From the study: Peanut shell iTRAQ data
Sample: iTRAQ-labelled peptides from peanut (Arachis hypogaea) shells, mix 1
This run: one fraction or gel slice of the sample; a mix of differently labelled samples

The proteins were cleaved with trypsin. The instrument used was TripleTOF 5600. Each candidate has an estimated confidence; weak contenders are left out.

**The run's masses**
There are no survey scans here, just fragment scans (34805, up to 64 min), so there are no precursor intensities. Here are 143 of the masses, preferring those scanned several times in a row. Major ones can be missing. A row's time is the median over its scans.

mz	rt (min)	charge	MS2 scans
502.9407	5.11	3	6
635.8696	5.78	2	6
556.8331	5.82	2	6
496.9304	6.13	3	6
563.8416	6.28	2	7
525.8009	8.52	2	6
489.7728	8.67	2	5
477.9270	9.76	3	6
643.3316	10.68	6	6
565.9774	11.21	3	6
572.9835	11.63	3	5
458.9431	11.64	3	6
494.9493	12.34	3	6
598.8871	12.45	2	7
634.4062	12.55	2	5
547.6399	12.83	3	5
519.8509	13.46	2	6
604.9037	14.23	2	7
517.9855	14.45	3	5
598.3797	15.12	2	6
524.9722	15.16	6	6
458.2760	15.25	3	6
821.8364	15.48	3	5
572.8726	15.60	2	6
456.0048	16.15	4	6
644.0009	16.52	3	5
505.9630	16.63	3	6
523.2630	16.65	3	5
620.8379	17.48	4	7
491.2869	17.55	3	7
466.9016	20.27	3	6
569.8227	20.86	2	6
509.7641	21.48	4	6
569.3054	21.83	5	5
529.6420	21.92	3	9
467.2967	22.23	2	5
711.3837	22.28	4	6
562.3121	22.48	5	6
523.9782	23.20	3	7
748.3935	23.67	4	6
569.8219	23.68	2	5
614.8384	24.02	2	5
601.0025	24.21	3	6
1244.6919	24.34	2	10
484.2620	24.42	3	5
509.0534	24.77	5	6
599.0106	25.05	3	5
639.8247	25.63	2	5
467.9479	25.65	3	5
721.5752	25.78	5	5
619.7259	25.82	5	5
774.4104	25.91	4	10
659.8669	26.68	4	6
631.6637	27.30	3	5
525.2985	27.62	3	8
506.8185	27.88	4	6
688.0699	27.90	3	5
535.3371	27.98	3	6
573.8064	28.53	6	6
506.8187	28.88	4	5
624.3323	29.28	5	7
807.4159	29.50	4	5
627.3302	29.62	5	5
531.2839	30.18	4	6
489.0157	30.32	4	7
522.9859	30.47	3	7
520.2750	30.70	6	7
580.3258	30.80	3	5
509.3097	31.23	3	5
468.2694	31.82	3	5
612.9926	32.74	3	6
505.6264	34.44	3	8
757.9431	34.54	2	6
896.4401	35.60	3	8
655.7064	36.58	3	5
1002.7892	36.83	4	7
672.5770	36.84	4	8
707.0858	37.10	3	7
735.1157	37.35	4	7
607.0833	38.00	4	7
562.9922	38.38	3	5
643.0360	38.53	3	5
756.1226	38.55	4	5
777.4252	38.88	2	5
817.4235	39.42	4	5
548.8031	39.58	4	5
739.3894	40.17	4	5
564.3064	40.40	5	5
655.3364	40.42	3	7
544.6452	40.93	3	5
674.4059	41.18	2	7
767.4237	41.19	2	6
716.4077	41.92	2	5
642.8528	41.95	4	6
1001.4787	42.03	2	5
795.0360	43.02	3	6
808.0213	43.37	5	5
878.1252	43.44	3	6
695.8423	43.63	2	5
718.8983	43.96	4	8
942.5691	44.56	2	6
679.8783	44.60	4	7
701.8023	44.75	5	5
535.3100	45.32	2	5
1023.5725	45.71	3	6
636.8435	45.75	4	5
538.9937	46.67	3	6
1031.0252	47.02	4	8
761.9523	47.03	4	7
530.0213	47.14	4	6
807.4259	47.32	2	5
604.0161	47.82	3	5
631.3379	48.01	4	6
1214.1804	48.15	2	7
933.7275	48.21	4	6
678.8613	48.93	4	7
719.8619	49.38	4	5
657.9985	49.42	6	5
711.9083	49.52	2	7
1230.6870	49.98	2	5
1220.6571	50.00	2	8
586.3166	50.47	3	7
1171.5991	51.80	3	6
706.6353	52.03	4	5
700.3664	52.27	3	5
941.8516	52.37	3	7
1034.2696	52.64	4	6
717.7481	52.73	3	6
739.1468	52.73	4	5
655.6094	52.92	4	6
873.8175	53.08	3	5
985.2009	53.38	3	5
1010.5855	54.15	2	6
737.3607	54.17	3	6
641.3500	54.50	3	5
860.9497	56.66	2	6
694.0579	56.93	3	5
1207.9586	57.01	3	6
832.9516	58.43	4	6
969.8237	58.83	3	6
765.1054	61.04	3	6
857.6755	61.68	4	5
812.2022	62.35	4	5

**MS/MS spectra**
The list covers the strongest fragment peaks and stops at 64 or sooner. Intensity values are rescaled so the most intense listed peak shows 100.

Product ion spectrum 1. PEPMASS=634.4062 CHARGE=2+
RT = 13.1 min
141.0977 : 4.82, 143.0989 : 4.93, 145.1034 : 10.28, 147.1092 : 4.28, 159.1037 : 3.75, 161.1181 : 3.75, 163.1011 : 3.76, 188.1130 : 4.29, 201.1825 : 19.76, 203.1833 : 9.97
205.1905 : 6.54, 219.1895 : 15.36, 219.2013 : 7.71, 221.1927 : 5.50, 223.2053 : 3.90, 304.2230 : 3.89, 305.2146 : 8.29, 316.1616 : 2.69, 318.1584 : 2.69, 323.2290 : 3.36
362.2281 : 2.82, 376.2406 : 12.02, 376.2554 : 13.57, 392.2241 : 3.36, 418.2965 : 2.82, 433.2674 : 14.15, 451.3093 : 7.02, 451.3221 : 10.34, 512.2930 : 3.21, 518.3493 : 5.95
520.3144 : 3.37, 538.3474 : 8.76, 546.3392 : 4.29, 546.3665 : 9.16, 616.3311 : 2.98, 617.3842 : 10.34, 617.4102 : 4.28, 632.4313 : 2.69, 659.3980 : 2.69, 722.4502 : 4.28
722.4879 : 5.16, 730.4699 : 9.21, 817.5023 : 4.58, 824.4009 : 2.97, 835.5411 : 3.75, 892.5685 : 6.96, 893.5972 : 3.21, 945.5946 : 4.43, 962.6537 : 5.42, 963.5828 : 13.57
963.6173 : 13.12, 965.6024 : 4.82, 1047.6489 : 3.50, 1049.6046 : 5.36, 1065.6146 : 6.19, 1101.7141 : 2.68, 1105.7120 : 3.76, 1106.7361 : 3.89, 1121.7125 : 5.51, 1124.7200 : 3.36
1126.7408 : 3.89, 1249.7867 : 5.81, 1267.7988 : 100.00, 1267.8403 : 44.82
Hits:
1) [iTRAQ8plex]-AGIALSK[iTRAQ8plex] (90%)
Protein: Glyceraldehyde-3-phosphate dehydrogenase (Ahy_A03g014022, A0A445DWQ9)
Peak labels:
* 451.3221 = y1
* 538.3474 = y2
* 835.5411 = y5
* 892.5685 = y6
* 376.2554 = b1
* 433.2674 = b2
* 617.3842 = b4
* 730.4699 = b5
* 817.5023 = b6
* 518.3493 = a3

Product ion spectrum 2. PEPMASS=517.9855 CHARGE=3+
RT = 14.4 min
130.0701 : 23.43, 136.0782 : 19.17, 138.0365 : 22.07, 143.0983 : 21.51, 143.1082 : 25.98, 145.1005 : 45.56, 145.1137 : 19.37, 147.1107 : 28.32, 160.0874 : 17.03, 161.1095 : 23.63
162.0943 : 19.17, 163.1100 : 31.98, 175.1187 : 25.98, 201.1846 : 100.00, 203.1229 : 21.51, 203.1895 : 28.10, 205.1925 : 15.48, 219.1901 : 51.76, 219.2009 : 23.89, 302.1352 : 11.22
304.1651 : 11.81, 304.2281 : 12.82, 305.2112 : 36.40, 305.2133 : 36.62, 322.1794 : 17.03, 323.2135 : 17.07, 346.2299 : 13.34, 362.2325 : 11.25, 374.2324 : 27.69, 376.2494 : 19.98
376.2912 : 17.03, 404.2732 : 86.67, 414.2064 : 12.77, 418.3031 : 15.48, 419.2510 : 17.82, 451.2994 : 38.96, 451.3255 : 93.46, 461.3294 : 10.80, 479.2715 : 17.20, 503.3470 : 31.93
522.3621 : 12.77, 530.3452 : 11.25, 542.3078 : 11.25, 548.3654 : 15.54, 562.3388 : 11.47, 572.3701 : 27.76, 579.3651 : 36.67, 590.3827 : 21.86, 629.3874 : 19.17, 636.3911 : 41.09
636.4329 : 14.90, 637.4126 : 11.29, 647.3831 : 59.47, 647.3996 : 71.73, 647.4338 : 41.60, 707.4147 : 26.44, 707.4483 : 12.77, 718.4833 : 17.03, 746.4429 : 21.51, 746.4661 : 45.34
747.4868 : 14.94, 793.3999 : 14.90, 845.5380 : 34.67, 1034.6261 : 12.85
Hits:
1) [iTRAQ8plex]-VVSGVVAGGAK[iTRAQ8plex] (99%)
Protein: Uncharacterized protein (DS421_19g665770, A0A6B9VBK0)
Peak labels:
* 451.3255 = y1
* 522.3621 = y2
* 636.3911 = y4
* 707.4483 = y5
* 404.2732 = b1
* 503.3470 = b2
* 590.3827 = b3
* 647.3996 = b4
* 746.4661 = b5
* 845.5380 = b6
* 572.3701 = b3-18
* 629.3874 = b4-18
* 376.2912 = a1
* 305.2112 = tag ion

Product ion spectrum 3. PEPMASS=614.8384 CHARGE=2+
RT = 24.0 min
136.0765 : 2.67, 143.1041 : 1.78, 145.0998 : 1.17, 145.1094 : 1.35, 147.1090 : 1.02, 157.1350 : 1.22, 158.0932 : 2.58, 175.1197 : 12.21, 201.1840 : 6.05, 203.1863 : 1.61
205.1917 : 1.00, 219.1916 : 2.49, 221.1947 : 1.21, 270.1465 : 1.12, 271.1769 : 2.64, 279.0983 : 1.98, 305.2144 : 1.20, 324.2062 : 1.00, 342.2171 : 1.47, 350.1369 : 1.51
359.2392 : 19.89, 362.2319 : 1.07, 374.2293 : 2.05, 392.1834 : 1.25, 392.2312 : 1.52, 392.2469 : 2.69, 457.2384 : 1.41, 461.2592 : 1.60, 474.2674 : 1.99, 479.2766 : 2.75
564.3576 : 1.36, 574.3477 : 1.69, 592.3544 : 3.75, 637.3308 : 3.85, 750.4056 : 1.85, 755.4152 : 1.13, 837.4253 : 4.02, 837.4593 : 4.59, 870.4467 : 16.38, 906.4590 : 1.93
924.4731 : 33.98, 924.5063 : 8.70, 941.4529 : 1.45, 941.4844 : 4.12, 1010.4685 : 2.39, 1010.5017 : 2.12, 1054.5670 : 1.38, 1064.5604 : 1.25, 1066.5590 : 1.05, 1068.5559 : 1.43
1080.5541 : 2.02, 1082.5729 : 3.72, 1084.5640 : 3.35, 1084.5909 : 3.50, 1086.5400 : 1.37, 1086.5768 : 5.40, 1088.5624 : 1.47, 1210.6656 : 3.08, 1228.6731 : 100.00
Hits:
1) [iTRAQ8plex]-SSLYDALR (99%)
Protein: Tyrosinase copper-binding domain-containing protein (Ahy_B03g063269, A0A444ZWU6)
Peak labels:
* 175.1197 = y1
* 359.2392 = y3
* 474.2674 = y4
* 637.3308 = y5
* 750.4056 = y6
* 837.4593 = y7
* 392.2469 = b1
* 479.2766 = b2
* 592.3544 = b3
* 755.4152 = b4
* 870.4467 = b5
* 941.4844 = b6
* 1054.5670 = b7
* 158.0932 = y1-17
* 271.1769 = y2-17
* 342.2171 = y3-17
* 457.2384 = y4-17
* 461.2592 = b2-18
* 574.3477 = b3-18
* 564.3576 = a3
* 1228.6731 = precursor
* 392.1834 = internal LYD
* 136.0765 = imm Y
* 305.2144 = tag ion

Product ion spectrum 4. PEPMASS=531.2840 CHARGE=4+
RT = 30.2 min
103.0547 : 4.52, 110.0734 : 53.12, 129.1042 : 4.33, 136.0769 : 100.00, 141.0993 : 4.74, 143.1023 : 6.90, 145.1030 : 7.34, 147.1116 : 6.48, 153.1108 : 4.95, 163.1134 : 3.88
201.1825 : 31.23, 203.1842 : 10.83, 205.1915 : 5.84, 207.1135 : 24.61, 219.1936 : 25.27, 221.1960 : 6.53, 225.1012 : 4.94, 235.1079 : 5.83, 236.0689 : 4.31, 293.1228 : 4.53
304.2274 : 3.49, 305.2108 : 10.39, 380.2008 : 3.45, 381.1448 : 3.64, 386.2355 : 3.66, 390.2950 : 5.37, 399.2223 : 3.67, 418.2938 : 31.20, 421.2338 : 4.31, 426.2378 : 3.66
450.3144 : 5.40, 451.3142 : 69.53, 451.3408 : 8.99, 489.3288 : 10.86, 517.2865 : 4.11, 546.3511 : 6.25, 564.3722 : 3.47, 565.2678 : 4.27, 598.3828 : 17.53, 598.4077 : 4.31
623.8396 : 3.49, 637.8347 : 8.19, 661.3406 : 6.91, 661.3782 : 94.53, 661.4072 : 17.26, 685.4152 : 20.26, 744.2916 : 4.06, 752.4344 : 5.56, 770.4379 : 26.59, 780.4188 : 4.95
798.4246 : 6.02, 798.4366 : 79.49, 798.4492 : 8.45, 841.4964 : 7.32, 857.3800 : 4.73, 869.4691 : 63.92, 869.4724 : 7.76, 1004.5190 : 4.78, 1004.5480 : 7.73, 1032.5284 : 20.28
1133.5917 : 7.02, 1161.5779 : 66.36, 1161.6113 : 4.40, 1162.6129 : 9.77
Hits:
1) [iTRAQ8plex]-LAGDHAYEIYSFK[iTRAQ8plex] (99%)
Protein: Uncharacterized protein (Ahy_A05g023646, A0A445D4P4)
Peak labels:
* 451.3142 = y1
* 598.3828 = y2
* 685.4152 = y3
* 418.2938 = b1
* 489.3288 = b2
* 546.3511 = b3
* 661.3782 = b4
* 798.4366 = b5
* 869.4724 = b6
* 1032.5284 = b7
* 1161.5779 = b8
* 637.8347 = b9^2
* 780.4188 = b5-18
* 426.2378 = b6-18^2
* 390.2950 = a1
* 770.4379 = a5
* 207.1135 = internal AY-28
* 235.1079 = internal AY
* 136.0769 = imm Y
* 305.2108 = tag ion

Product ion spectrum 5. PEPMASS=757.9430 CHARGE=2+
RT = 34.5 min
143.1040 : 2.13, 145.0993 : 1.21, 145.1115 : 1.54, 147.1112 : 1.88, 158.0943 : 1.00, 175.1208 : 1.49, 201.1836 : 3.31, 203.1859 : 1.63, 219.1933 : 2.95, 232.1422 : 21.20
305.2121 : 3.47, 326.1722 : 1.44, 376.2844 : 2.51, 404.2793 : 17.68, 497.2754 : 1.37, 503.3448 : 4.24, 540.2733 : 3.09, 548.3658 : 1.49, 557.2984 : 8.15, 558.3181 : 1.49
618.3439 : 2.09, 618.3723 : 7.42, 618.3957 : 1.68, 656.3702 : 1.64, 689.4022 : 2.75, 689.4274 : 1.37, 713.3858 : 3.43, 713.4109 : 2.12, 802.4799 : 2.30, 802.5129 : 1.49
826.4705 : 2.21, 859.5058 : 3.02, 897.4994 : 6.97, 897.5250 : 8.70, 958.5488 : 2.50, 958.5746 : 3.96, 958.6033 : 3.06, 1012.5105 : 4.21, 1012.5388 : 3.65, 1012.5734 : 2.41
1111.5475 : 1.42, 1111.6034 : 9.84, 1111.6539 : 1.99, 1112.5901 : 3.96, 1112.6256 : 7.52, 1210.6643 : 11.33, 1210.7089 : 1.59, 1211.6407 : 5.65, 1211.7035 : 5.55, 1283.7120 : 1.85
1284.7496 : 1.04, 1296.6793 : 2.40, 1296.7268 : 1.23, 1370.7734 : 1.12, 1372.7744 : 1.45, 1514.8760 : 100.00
Hits:
1) [iTRAQ8plex]-VVDALGVPIDGR (99%)
Protein: ATP synthase subunit alpha (atp1, A0A8F2YUP9)
Peak labels:
* 175.1208 = y1
* 232.1422 = y2
* 557.2984 = y5
* 656.3702 = y6
* 713.3858 = y7
* 826.4705 = y8
* 897.5250 = y9
* 1012.5388 = y10
* 1111.6034 = y11
* 404.2793 = b1
* 503.3448 = b2
* 618.3723 = b3
* 689.4022 = b4
* 802.5129 = b5
* 859.5058 = b6
* 958.5746 = b7
* 158.0943 = y1-17
* 540.2733 = y5-17
* 376.2844 = a1
* 1514.8760 = precursor
* 305.2121 = tag ion

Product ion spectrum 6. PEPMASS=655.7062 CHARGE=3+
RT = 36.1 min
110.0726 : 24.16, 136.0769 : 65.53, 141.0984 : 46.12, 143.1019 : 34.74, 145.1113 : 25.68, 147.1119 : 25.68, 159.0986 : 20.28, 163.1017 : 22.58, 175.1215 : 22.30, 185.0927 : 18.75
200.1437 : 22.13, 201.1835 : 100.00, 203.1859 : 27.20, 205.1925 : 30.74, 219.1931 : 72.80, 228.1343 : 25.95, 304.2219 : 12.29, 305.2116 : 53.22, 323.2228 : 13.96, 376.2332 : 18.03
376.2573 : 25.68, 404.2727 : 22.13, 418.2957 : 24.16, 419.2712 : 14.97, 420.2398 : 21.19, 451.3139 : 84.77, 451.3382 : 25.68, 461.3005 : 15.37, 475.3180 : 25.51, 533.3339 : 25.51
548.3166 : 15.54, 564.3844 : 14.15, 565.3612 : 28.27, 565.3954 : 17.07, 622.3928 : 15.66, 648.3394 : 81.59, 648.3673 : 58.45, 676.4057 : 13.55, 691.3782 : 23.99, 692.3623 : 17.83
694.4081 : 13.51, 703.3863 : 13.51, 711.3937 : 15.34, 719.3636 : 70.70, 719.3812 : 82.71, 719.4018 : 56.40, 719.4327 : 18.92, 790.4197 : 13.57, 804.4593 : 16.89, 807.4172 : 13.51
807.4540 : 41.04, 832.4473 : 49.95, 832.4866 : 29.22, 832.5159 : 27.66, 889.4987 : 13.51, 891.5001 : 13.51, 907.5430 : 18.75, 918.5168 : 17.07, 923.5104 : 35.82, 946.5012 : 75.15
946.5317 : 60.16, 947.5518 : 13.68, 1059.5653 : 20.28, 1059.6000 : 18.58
Hits:
1) [iTRAQ8plex]-LDDAINIVNQNK[iTRAQ8plex] (99%)
Protein: methylmalonate-semialdehyde dehydrogenase (CoA acylating) (Ahy_B03g063331, A0A444ZX37)
Peak labels:
* 451.3139 = y1
* 565.3612 = y2
* 807.4540 = y4
* 418.2957 = b1
* 533.3339 = b2
* 648.3394 = b3
* 719.3812 = b4
* 832.4866 = b5
* 946.5012 = b6
* 1059.6000 = b7
* 676.4057 = y3-17
* 790.4197 = y4-17
* 889.4987 = y5-17
* 918.5168 = a6
* 305.2116 = tag ion

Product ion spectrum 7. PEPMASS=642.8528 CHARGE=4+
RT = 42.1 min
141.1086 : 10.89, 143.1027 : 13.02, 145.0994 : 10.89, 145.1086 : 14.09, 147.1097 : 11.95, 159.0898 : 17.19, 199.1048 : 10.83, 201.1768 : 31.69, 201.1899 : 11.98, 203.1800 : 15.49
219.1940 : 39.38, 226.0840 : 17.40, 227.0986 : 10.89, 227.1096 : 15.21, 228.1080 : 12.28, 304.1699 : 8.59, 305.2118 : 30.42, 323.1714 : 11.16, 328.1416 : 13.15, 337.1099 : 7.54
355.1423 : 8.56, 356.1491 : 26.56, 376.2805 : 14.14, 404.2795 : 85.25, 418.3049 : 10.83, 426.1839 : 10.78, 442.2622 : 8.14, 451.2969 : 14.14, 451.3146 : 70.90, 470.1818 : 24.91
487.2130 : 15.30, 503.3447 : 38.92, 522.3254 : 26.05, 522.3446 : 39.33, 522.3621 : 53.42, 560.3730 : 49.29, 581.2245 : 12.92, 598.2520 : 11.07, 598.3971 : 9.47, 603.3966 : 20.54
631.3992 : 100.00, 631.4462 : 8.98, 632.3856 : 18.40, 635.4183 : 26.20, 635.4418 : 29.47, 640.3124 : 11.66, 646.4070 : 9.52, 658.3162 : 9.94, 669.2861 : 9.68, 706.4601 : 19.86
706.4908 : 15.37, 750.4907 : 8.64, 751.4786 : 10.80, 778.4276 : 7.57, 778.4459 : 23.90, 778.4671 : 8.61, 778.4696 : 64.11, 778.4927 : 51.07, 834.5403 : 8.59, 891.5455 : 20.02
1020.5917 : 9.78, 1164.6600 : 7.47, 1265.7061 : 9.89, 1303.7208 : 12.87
Hits:
1) [iTRAQ8plex]-VVGAFLESGTPEENQAIAK[iTRAQ8plex] (99%)
Protein: monodehydroascorbate reductase (NADH) (Ahy_A02g005596, A0A445E7N6)
Peak labels:
* 451.3146 = y1
* 522.3621 = y2
* 635.4418 = y3
* 834.5403 = y5
* 1303.7208 = y9
* 404.2795 = b1
* 503.3447 = b2
* 560.3730 = b3
* 631.3992 = b4
* 778.4696 = b5
* 891.5455 = b6
* 1020.5917 = b7
* 1164.6600 = b9
* 1265.7061 = b10
* 376.2805 = a1
* 669.2861 = internal PEENQA
* 305.2118 = tag ion

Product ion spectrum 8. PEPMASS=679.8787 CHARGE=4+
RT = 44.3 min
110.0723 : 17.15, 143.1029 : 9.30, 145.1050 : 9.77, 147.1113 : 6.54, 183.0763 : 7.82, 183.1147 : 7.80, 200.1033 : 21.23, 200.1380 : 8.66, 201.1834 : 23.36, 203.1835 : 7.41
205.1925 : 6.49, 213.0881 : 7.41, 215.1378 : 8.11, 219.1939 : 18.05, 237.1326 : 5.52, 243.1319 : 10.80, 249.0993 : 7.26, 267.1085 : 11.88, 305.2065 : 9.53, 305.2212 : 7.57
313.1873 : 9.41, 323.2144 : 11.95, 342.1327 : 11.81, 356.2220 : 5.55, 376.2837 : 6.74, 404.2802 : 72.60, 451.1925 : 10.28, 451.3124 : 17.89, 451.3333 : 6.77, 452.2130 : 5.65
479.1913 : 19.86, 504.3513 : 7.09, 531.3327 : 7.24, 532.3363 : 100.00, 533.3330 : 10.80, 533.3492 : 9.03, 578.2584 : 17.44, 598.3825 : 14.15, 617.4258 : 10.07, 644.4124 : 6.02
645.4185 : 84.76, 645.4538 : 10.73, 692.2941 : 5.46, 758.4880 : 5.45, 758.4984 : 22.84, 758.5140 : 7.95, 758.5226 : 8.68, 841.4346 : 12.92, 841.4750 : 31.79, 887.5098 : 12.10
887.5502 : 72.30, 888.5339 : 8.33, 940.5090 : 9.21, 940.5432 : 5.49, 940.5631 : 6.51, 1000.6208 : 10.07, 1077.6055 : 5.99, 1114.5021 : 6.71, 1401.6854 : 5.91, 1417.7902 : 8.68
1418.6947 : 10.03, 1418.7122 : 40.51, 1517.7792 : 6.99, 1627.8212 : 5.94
Hits:
1) [iTRAQ8plex]-VQLLEIAQVPDEHVNEFK[iTRAQ8plex] (99%)
Protein: UTP--glucose-1-phosphate uridylyltransferase (Ahy_A03g011249, A0A445DQ58)
Peak labels:
* 451.3124 = y1
* 598.3825 = y2
* 841.4750 = y4
* 940.5432 = y5
* 1077.6055 = y6
* 1418.7122 = y9
* 1517.7792 = y10
* 404.2802 = b1
* 532.3363 = b2
* 645.4185 = b3
* 758.5140 = b4
* 887.5502 = b5
* 1000.6208 = b6
* 1401.6854 = y9-17
* 1627.8212 = y11-18
* 376.2837 = a1
* 504.3513 = a2
* 617.4258 = a3
* 200.1033 = internal AQ
* 215.1378 = internal LE-28
* 237.1326 = internal HV
* 243.1319 = internal LE
* 267.1085 = internal EH
* 313.1873 = internal IAQ
* 692.2941 = internal PDEHVN
* 110.0723 = imm H

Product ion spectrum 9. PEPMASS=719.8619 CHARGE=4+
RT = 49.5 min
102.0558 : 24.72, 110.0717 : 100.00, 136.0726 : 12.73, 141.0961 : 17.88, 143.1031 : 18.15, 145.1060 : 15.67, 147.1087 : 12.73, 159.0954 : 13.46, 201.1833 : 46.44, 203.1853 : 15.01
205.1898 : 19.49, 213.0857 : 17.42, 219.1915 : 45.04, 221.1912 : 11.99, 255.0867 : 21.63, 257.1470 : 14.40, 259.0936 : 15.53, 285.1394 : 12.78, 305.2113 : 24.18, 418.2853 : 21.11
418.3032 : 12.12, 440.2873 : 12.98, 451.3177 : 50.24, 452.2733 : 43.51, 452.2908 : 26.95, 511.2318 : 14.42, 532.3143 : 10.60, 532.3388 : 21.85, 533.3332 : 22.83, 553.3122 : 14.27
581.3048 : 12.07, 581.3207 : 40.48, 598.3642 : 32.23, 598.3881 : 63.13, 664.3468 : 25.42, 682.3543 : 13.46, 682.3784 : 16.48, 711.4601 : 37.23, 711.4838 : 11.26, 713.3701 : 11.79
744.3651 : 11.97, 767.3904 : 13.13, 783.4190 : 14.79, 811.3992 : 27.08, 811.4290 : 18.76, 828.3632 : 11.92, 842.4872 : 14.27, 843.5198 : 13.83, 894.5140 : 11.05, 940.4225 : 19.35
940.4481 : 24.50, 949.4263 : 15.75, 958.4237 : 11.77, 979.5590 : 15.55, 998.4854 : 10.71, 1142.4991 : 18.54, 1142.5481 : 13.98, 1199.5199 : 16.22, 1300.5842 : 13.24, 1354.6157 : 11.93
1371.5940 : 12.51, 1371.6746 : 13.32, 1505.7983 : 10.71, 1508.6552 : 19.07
Hits:
1) [iTRAQ8plex]-FETEESN[Deamidated]GTAHFLEHMIFK[iTRAQ8plex] (98%)
Protein: mitochondrial processing peptidase (Ahy_A07g036377, A0A445CG04)
Peak labels:
* 451.3177 = y1
* 598.3881 = y2
* 711.4601 = y3
* 842.4872 = y4
* 979.5590 = y5
* 1505.7983 = y9
* 452.2733 = b1
* 581.3207 = b2
* 682.3543 = b3
* 811.3992 = b4
* 940.4481 = b5
* 1142.4991 = b7
* 1199.5199 = b8
* 1300.5842 = b9
* 1371.5940 = b10
* 1508.6552 = b11
* 828.3632 = b12^2
* 949.4263 = b14^2
* 664.3468 = b3-18
* 940.4225 = b14-18^2
* 553.3122 = a2
* 110.0717 = imm H

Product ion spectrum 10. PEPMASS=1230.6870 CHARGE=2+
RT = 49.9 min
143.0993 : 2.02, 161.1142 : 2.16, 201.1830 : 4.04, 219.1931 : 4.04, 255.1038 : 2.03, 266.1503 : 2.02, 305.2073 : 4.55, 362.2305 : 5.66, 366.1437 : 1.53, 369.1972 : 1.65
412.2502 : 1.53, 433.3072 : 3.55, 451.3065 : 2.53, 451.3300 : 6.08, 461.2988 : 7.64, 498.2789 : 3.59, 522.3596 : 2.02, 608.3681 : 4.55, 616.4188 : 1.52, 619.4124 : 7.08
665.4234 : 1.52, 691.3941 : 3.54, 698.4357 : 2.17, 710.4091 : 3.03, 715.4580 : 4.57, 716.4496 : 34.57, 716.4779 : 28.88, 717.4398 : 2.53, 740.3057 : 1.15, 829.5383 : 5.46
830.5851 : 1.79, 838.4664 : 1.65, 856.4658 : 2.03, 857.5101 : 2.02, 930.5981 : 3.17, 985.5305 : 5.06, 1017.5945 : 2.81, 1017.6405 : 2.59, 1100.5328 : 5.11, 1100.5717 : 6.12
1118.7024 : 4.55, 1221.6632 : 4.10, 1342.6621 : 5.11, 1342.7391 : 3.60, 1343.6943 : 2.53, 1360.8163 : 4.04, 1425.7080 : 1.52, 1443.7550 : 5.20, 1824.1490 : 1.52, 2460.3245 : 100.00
Hits:
1) [iTRAQ8plex]-GVFTFEDEITSTLPPAK[iTRAQ8plex] (99%)
Protein: a variant or close relative of Bet v I/Major latex protein domain-containing protein (Ahy_B01g055598, A0A445AWT1)
Peak labels:
* 522.3596 = y2
* 619.4124 = y3
* 716.4496 = y4
* 829.5383 = y5
* 930.5981 = y6
* 1017.6405 = y7
* 1360.8163 = y10
* 362.2305 = b1
* 461.2988 = b2
* 608.3681 = b3
* 985.5305 = b6
* 1100.5717 = b7
* 1342.6621 = b9
* 1443.7550 = b10
* 838.4664 = b5-18
* 1425.7080 = b10-18
* 433.3072 = a2
* 1221.6632 = precursor-18^2
* 266.1503 = internal PPA

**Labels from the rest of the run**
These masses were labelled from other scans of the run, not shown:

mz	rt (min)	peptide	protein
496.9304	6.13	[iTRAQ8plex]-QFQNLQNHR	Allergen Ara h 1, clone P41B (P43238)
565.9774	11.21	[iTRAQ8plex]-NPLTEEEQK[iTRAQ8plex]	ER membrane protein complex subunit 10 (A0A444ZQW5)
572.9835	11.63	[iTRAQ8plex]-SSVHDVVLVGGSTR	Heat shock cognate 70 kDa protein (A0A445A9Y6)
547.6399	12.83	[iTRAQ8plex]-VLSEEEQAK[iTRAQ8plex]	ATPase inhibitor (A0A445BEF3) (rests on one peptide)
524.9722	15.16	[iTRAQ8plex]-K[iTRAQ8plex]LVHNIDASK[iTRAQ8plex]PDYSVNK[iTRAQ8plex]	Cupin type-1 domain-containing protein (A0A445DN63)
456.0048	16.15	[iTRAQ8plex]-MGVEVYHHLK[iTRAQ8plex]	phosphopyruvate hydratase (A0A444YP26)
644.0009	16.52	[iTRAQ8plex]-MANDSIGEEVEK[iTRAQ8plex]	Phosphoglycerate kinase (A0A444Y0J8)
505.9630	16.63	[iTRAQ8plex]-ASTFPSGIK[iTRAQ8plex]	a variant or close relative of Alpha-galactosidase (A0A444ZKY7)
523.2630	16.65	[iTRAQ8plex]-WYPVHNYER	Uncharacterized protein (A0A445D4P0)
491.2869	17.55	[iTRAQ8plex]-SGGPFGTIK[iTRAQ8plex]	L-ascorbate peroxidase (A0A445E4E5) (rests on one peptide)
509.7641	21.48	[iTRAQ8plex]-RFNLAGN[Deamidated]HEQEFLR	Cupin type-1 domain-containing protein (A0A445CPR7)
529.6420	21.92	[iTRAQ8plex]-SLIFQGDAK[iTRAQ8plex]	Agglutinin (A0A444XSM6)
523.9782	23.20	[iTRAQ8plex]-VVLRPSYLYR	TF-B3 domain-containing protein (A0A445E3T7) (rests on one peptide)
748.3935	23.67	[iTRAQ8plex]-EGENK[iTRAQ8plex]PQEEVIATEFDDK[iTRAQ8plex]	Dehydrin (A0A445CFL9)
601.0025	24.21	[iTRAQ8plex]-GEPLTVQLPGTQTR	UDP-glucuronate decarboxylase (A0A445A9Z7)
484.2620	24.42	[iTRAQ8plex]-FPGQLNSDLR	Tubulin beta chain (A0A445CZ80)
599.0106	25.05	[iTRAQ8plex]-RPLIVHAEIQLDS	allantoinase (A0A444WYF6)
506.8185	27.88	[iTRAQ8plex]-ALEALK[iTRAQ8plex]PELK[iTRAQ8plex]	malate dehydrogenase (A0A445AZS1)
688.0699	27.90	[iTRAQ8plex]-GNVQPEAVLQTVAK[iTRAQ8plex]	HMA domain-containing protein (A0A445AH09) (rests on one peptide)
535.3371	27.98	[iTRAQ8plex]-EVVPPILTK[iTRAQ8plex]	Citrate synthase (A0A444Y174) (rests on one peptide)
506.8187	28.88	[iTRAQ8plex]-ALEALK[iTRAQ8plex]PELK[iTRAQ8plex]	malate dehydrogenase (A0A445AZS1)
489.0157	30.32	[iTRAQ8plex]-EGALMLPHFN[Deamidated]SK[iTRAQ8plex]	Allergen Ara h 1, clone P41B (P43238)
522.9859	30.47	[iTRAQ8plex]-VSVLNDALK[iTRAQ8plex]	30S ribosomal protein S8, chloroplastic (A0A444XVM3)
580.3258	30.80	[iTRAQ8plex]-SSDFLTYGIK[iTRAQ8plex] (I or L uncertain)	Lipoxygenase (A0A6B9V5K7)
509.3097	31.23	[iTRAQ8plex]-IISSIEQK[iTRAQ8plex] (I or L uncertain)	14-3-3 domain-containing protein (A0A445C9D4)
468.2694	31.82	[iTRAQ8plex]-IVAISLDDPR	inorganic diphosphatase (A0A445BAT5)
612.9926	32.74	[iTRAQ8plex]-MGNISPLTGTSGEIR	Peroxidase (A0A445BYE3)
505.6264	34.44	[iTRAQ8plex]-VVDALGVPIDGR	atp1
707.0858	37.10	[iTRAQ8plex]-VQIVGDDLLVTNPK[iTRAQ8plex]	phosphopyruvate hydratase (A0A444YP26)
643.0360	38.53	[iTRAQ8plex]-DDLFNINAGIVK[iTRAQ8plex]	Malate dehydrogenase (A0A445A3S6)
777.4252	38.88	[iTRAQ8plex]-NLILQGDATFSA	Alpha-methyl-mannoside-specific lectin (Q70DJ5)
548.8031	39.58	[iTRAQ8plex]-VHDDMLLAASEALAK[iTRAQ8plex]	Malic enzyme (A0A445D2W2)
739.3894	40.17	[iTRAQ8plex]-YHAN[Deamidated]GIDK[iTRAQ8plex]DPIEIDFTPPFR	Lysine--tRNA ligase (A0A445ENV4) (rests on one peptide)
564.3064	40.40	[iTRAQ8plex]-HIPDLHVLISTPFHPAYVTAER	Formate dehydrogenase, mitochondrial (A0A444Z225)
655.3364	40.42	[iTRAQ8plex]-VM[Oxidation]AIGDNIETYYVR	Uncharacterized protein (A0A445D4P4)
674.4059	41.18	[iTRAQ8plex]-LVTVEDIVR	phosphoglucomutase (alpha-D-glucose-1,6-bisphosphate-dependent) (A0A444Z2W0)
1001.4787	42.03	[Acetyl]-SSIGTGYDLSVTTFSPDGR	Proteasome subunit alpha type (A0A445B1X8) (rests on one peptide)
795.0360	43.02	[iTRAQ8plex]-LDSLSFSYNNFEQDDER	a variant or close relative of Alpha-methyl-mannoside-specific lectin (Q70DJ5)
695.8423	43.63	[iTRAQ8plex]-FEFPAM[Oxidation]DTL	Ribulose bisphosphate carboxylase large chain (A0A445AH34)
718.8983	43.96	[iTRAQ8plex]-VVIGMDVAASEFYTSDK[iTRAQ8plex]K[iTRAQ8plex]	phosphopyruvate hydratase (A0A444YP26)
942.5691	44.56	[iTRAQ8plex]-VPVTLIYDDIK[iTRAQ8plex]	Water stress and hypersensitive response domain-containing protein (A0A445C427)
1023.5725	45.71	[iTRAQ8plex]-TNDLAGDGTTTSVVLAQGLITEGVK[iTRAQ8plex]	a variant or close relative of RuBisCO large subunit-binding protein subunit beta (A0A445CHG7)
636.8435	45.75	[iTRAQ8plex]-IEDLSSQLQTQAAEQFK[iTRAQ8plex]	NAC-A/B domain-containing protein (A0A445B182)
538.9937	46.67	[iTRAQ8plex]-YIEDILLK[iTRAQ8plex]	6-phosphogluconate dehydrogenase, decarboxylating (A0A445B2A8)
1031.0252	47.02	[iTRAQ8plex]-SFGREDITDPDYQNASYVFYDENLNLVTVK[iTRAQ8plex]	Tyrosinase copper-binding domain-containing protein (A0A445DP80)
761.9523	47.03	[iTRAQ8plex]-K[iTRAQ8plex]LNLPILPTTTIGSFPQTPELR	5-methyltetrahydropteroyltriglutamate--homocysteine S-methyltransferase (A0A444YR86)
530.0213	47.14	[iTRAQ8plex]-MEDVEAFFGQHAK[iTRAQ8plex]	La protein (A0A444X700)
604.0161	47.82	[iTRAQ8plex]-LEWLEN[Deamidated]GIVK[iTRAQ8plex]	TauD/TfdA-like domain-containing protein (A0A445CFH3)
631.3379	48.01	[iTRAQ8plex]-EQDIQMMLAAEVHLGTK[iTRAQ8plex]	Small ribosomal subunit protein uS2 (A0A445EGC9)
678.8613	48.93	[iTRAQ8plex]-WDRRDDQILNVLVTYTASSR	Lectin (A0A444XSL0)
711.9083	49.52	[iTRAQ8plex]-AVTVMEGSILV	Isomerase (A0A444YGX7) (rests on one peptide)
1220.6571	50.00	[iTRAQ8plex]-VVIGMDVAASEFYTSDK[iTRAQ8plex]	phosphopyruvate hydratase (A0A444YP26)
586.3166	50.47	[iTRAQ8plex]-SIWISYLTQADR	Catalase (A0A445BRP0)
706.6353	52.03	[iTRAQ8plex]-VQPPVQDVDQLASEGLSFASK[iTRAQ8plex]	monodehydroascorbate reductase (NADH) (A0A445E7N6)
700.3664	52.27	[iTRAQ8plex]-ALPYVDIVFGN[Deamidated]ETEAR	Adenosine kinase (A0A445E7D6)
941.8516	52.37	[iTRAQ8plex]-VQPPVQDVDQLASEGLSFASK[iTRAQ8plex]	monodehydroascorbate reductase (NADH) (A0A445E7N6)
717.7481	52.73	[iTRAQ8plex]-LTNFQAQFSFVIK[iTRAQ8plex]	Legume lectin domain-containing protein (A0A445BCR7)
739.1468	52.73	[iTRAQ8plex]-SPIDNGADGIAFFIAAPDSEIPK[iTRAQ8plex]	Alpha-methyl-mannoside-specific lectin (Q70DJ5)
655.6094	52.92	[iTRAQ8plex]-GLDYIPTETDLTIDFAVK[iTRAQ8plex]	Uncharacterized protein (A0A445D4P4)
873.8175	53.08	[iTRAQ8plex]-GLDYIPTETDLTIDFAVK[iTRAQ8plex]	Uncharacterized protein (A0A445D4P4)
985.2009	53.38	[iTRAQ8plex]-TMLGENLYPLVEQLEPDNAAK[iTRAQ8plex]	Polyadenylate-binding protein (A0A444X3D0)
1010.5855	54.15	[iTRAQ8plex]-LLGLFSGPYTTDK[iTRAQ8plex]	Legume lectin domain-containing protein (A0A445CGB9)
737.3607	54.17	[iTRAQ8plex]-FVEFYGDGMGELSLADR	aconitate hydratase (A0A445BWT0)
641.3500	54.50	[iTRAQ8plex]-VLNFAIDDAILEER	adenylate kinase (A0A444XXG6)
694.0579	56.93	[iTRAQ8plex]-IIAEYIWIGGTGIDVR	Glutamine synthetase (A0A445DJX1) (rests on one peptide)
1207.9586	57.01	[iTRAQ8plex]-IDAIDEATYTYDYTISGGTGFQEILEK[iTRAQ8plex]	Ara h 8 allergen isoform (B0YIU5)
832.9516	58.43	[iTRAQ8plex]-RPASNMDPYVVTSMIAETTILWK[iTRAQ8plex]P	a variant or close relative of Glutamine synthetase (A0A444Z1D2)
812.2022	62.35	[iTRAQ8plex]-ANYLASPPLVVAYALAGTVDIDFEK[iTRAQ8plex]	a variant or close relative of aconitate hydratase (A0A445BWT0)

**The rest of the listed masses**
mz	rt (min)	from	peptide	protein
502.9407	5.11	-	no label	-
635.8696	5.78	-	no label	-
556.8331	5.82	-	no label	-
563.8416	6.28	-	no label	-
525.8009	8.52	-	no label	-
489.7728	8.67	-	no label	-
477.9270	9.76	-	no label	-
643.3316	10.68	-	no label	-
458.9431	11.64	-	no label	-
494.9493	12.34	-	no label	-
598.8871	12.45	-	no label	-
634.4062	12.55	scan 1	[iTRAQ8plex]-AGIALSK[iTRAQ8plex]	Glyceraldehyde-3-phosphate dehydrogenase (A0A445DWQ9)
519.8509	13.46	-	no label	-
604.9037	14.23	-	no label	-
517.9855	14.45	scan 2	[iTRAQ8plex]-VVSGVVAGGAK[iTRAQ8plex]	Uncharacterized protein (A0A6B9VBK0)
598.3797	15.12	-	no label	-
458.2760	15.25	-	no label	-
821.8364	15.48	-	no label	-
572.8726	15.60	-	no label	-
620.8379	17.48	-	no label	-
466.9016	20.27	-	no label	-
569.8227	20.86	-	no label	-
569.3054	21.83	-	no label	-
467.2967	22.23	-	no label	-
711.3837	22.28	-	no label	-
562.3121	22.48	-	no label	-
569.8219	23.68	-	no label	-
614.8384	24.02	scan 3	[iTRAQ8plex]-SSLYDALR	Tyrosinase copper-binding domain-containing protein (A0A444ZWU6)
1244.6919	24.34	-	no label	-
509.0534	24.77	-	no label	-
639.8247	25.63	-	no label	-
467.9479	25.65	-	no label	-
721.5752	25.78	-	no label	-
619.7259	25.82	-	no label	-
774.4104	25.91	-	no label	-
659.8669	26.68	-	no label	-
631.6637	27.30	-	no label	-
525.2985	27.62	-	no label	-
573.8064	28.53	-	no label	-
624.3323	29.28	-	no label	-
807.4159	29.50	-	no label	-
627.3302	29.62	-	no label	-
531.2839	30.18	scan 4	[iTRAQ8plex]-LAGDHAYEIYSFK[iTRAQ8plex]	Uncharacterized protein (A0A445D4P4)
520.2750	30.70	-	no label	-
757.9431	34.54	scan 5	[iTRAQ8plex]-VVDALGVPIDGR	atp1
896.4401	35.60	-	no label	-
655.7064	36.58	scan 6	[iTRAQ8plex]-LDDAINIVNQNK[iTRAQ8plex]	methylmalonate-semialdehyde dehydrogenase (CoA acylating) (A0A444ZX37)
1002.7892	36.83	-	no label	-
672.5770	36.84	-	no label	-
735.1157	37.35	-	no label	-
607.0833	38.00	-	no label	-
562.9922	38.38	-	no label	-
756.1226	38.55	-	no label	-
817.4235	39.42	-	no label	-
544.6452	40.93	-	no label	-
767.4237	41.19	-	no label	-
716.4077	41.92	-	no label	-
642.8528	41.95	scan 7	[iTRAQ8plex]-VVGAFLESGTPEENQAIAK[iTRAQ8plex]	monodehydroascorbate reductase (NADH) (A0A445E7N6)
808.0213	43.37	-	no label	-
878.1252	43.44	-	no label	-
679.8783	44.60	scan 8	[iTRAQ8plex]-VQLLEIAQVPDEHVNEFK[iTRAQ8plex]	UTP--glucose-1-phosphate uridylyltransferase (A0A445DQ58)
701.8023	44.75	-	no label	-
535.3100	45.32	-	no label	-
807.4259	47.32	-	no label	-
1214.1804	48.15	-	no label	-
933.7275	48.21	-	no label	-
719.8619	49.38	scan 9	[iTRAQ8plex]-FETEESN[Deamidated]GTAHFLEHMIFK[iTRAQ8plex]	mitochondrial processing peptidase (A0A445CG04)
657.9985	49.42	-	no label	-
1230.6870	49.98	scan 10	[iTRAQ8plex]-GVFTFEDEITSTLPPAK[iTRAQ8plex]	a variant or close relative of Bet v I/Major latex protein domain-containing protein (A0A445AWT1)
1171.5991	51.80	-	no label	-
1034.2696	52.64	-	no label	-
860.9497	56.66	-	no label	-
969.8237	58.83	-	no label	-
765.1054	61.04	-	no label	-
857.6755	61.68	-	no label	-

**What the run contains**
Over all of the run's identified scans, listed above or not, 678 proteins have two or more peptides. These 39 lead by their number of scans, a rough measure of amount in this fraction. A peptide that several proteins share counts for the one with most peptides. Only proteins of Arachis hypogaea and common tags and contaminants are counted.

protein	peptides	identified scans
Alpha-methyl-mannoside-specific lectin (Q70DJ5)	16	215
phosphopyruvate hydratase (Ahy_B06g082926, A0A444YP26)	17	178
Lectin (Ahy_B09g098987, A0A444XSL0)	21	130
Glyceraldehyde-3-phosphate dehydrogenase (Ahy_A03g014022, A0A445DWQ9)	16	95
Legume lectin domain-containing protein (Ahy_A09g041438, A0A445BCR7)	8	88
Cupin type-1 domain-containing protein (Ahy_A06g027766, A0A445CPR7)	27	71
Uncharacterized protein (Ahy_B05g074262, A0A444YYD4)	5	65
Ara h 8 allergen isoform (Ahy_Scaffold6g108211, B0YIU5)	7	52
5-methyltetrahydropteroyltriglutamate--homocysteine S-methyltransferase (Ahy_B06g084100, A0A444YR86)	6	47
Protein disulfide-isomerase (Ahy_A07g033739, A0A445C9Y8)	9	43
Malate dehydrogenase (Ahy_B03g066347, A0A445A3S6)	12	41
Lipoxygenase (DS421_19g647410, A0A6B9V5K7)	16	40
RuBisCO large subunit-binding protein subunit beta (Ahy_A07g036958, A0A445CHG7)	8	38
Uncharacterized protein (Ahy_A05g023646, A0A445D4P4)	4	35
Lipoxygenase (Ahy_A09g045482, A0A445BMH6)	11	34
Tyrosinase copper-binding domain-containing protein (Ahy_A03g010959, A0A445DP80)	5	34
Heat shock cognate 70 kDa protein (Ahy_B03g068396, A0A445A9Y6)	13	33
Bet v I/Major latex protein domain-containing protein (Ahy_B01g055598, A0A445AWT1)	3	33
monodehydroascorbate reductase (NADH) (Ahy_A02g005596, A0A445E7N6)	6	31
PPC domain-containing protein (Ahy_B04g073551, A0A444ZQT9)	10	30
Tyrosinase copper-binding domain-containing protein (Ahy_B03g063269, A0A444ZWU6)	6	30
Catalase (Ahy_A08g037744, A0A445BRP0)	9	28
Phosphoglycerate kinase (Ahy_B08g090732, A0A444Y0J8)	9	28
ATP synthase subunit beta (Ahy_B09g099922, A0A444XW75)	7	27
Iso-Ara h3 (Q0GM57)	7	27
Agglutinin (Ahy_B09g099017, A0A444XSM6)	5	27
Legume lectin domain-containing protein (Ahy_A07g036504, A0A445CGB9)	5	27
Alpha-1,4 glucan phosphorylase (Ahy_B10g105641, A0A444X8G9)	8	25
aconitate hydratase (Ahy_A08g039624, A0A445BWT0)	7	24
Mitochondrial outer membrane protein porin (Ahy_A10g047731, A0A445B3G3)	7	24
Glutamine synthetase (Ahy_B05g075516, A0A444Z1D2)	6	24
Polyadenylate-binding protein (Ahy_B10g103251, A0A444X3D0)	9	23
Uncharacterized protein (Ahy_A07g037359, A0A445CIH8)	8	22
Malic enzyme (Ahy_A05g023259, A0A445D2W2)	7	22
Serine hydroxymethyltransferase (A0A0A6ZDR9)	6	22
UTP--glucose-1-phosphate uridylyltransferase (Ahy_A03g011249, A0A445DQ58)	4	22
Cell division cycle protein 48 (Ahy_A08g039356, A0A445BWH0)	9	20
Chaperonin CPN60-2 (Ahy_B09g098392, A0A444XRR7)	8	20
ADP,ATP carrier protein (Ahy_A08g040348, A0A445BYZ0)	6	20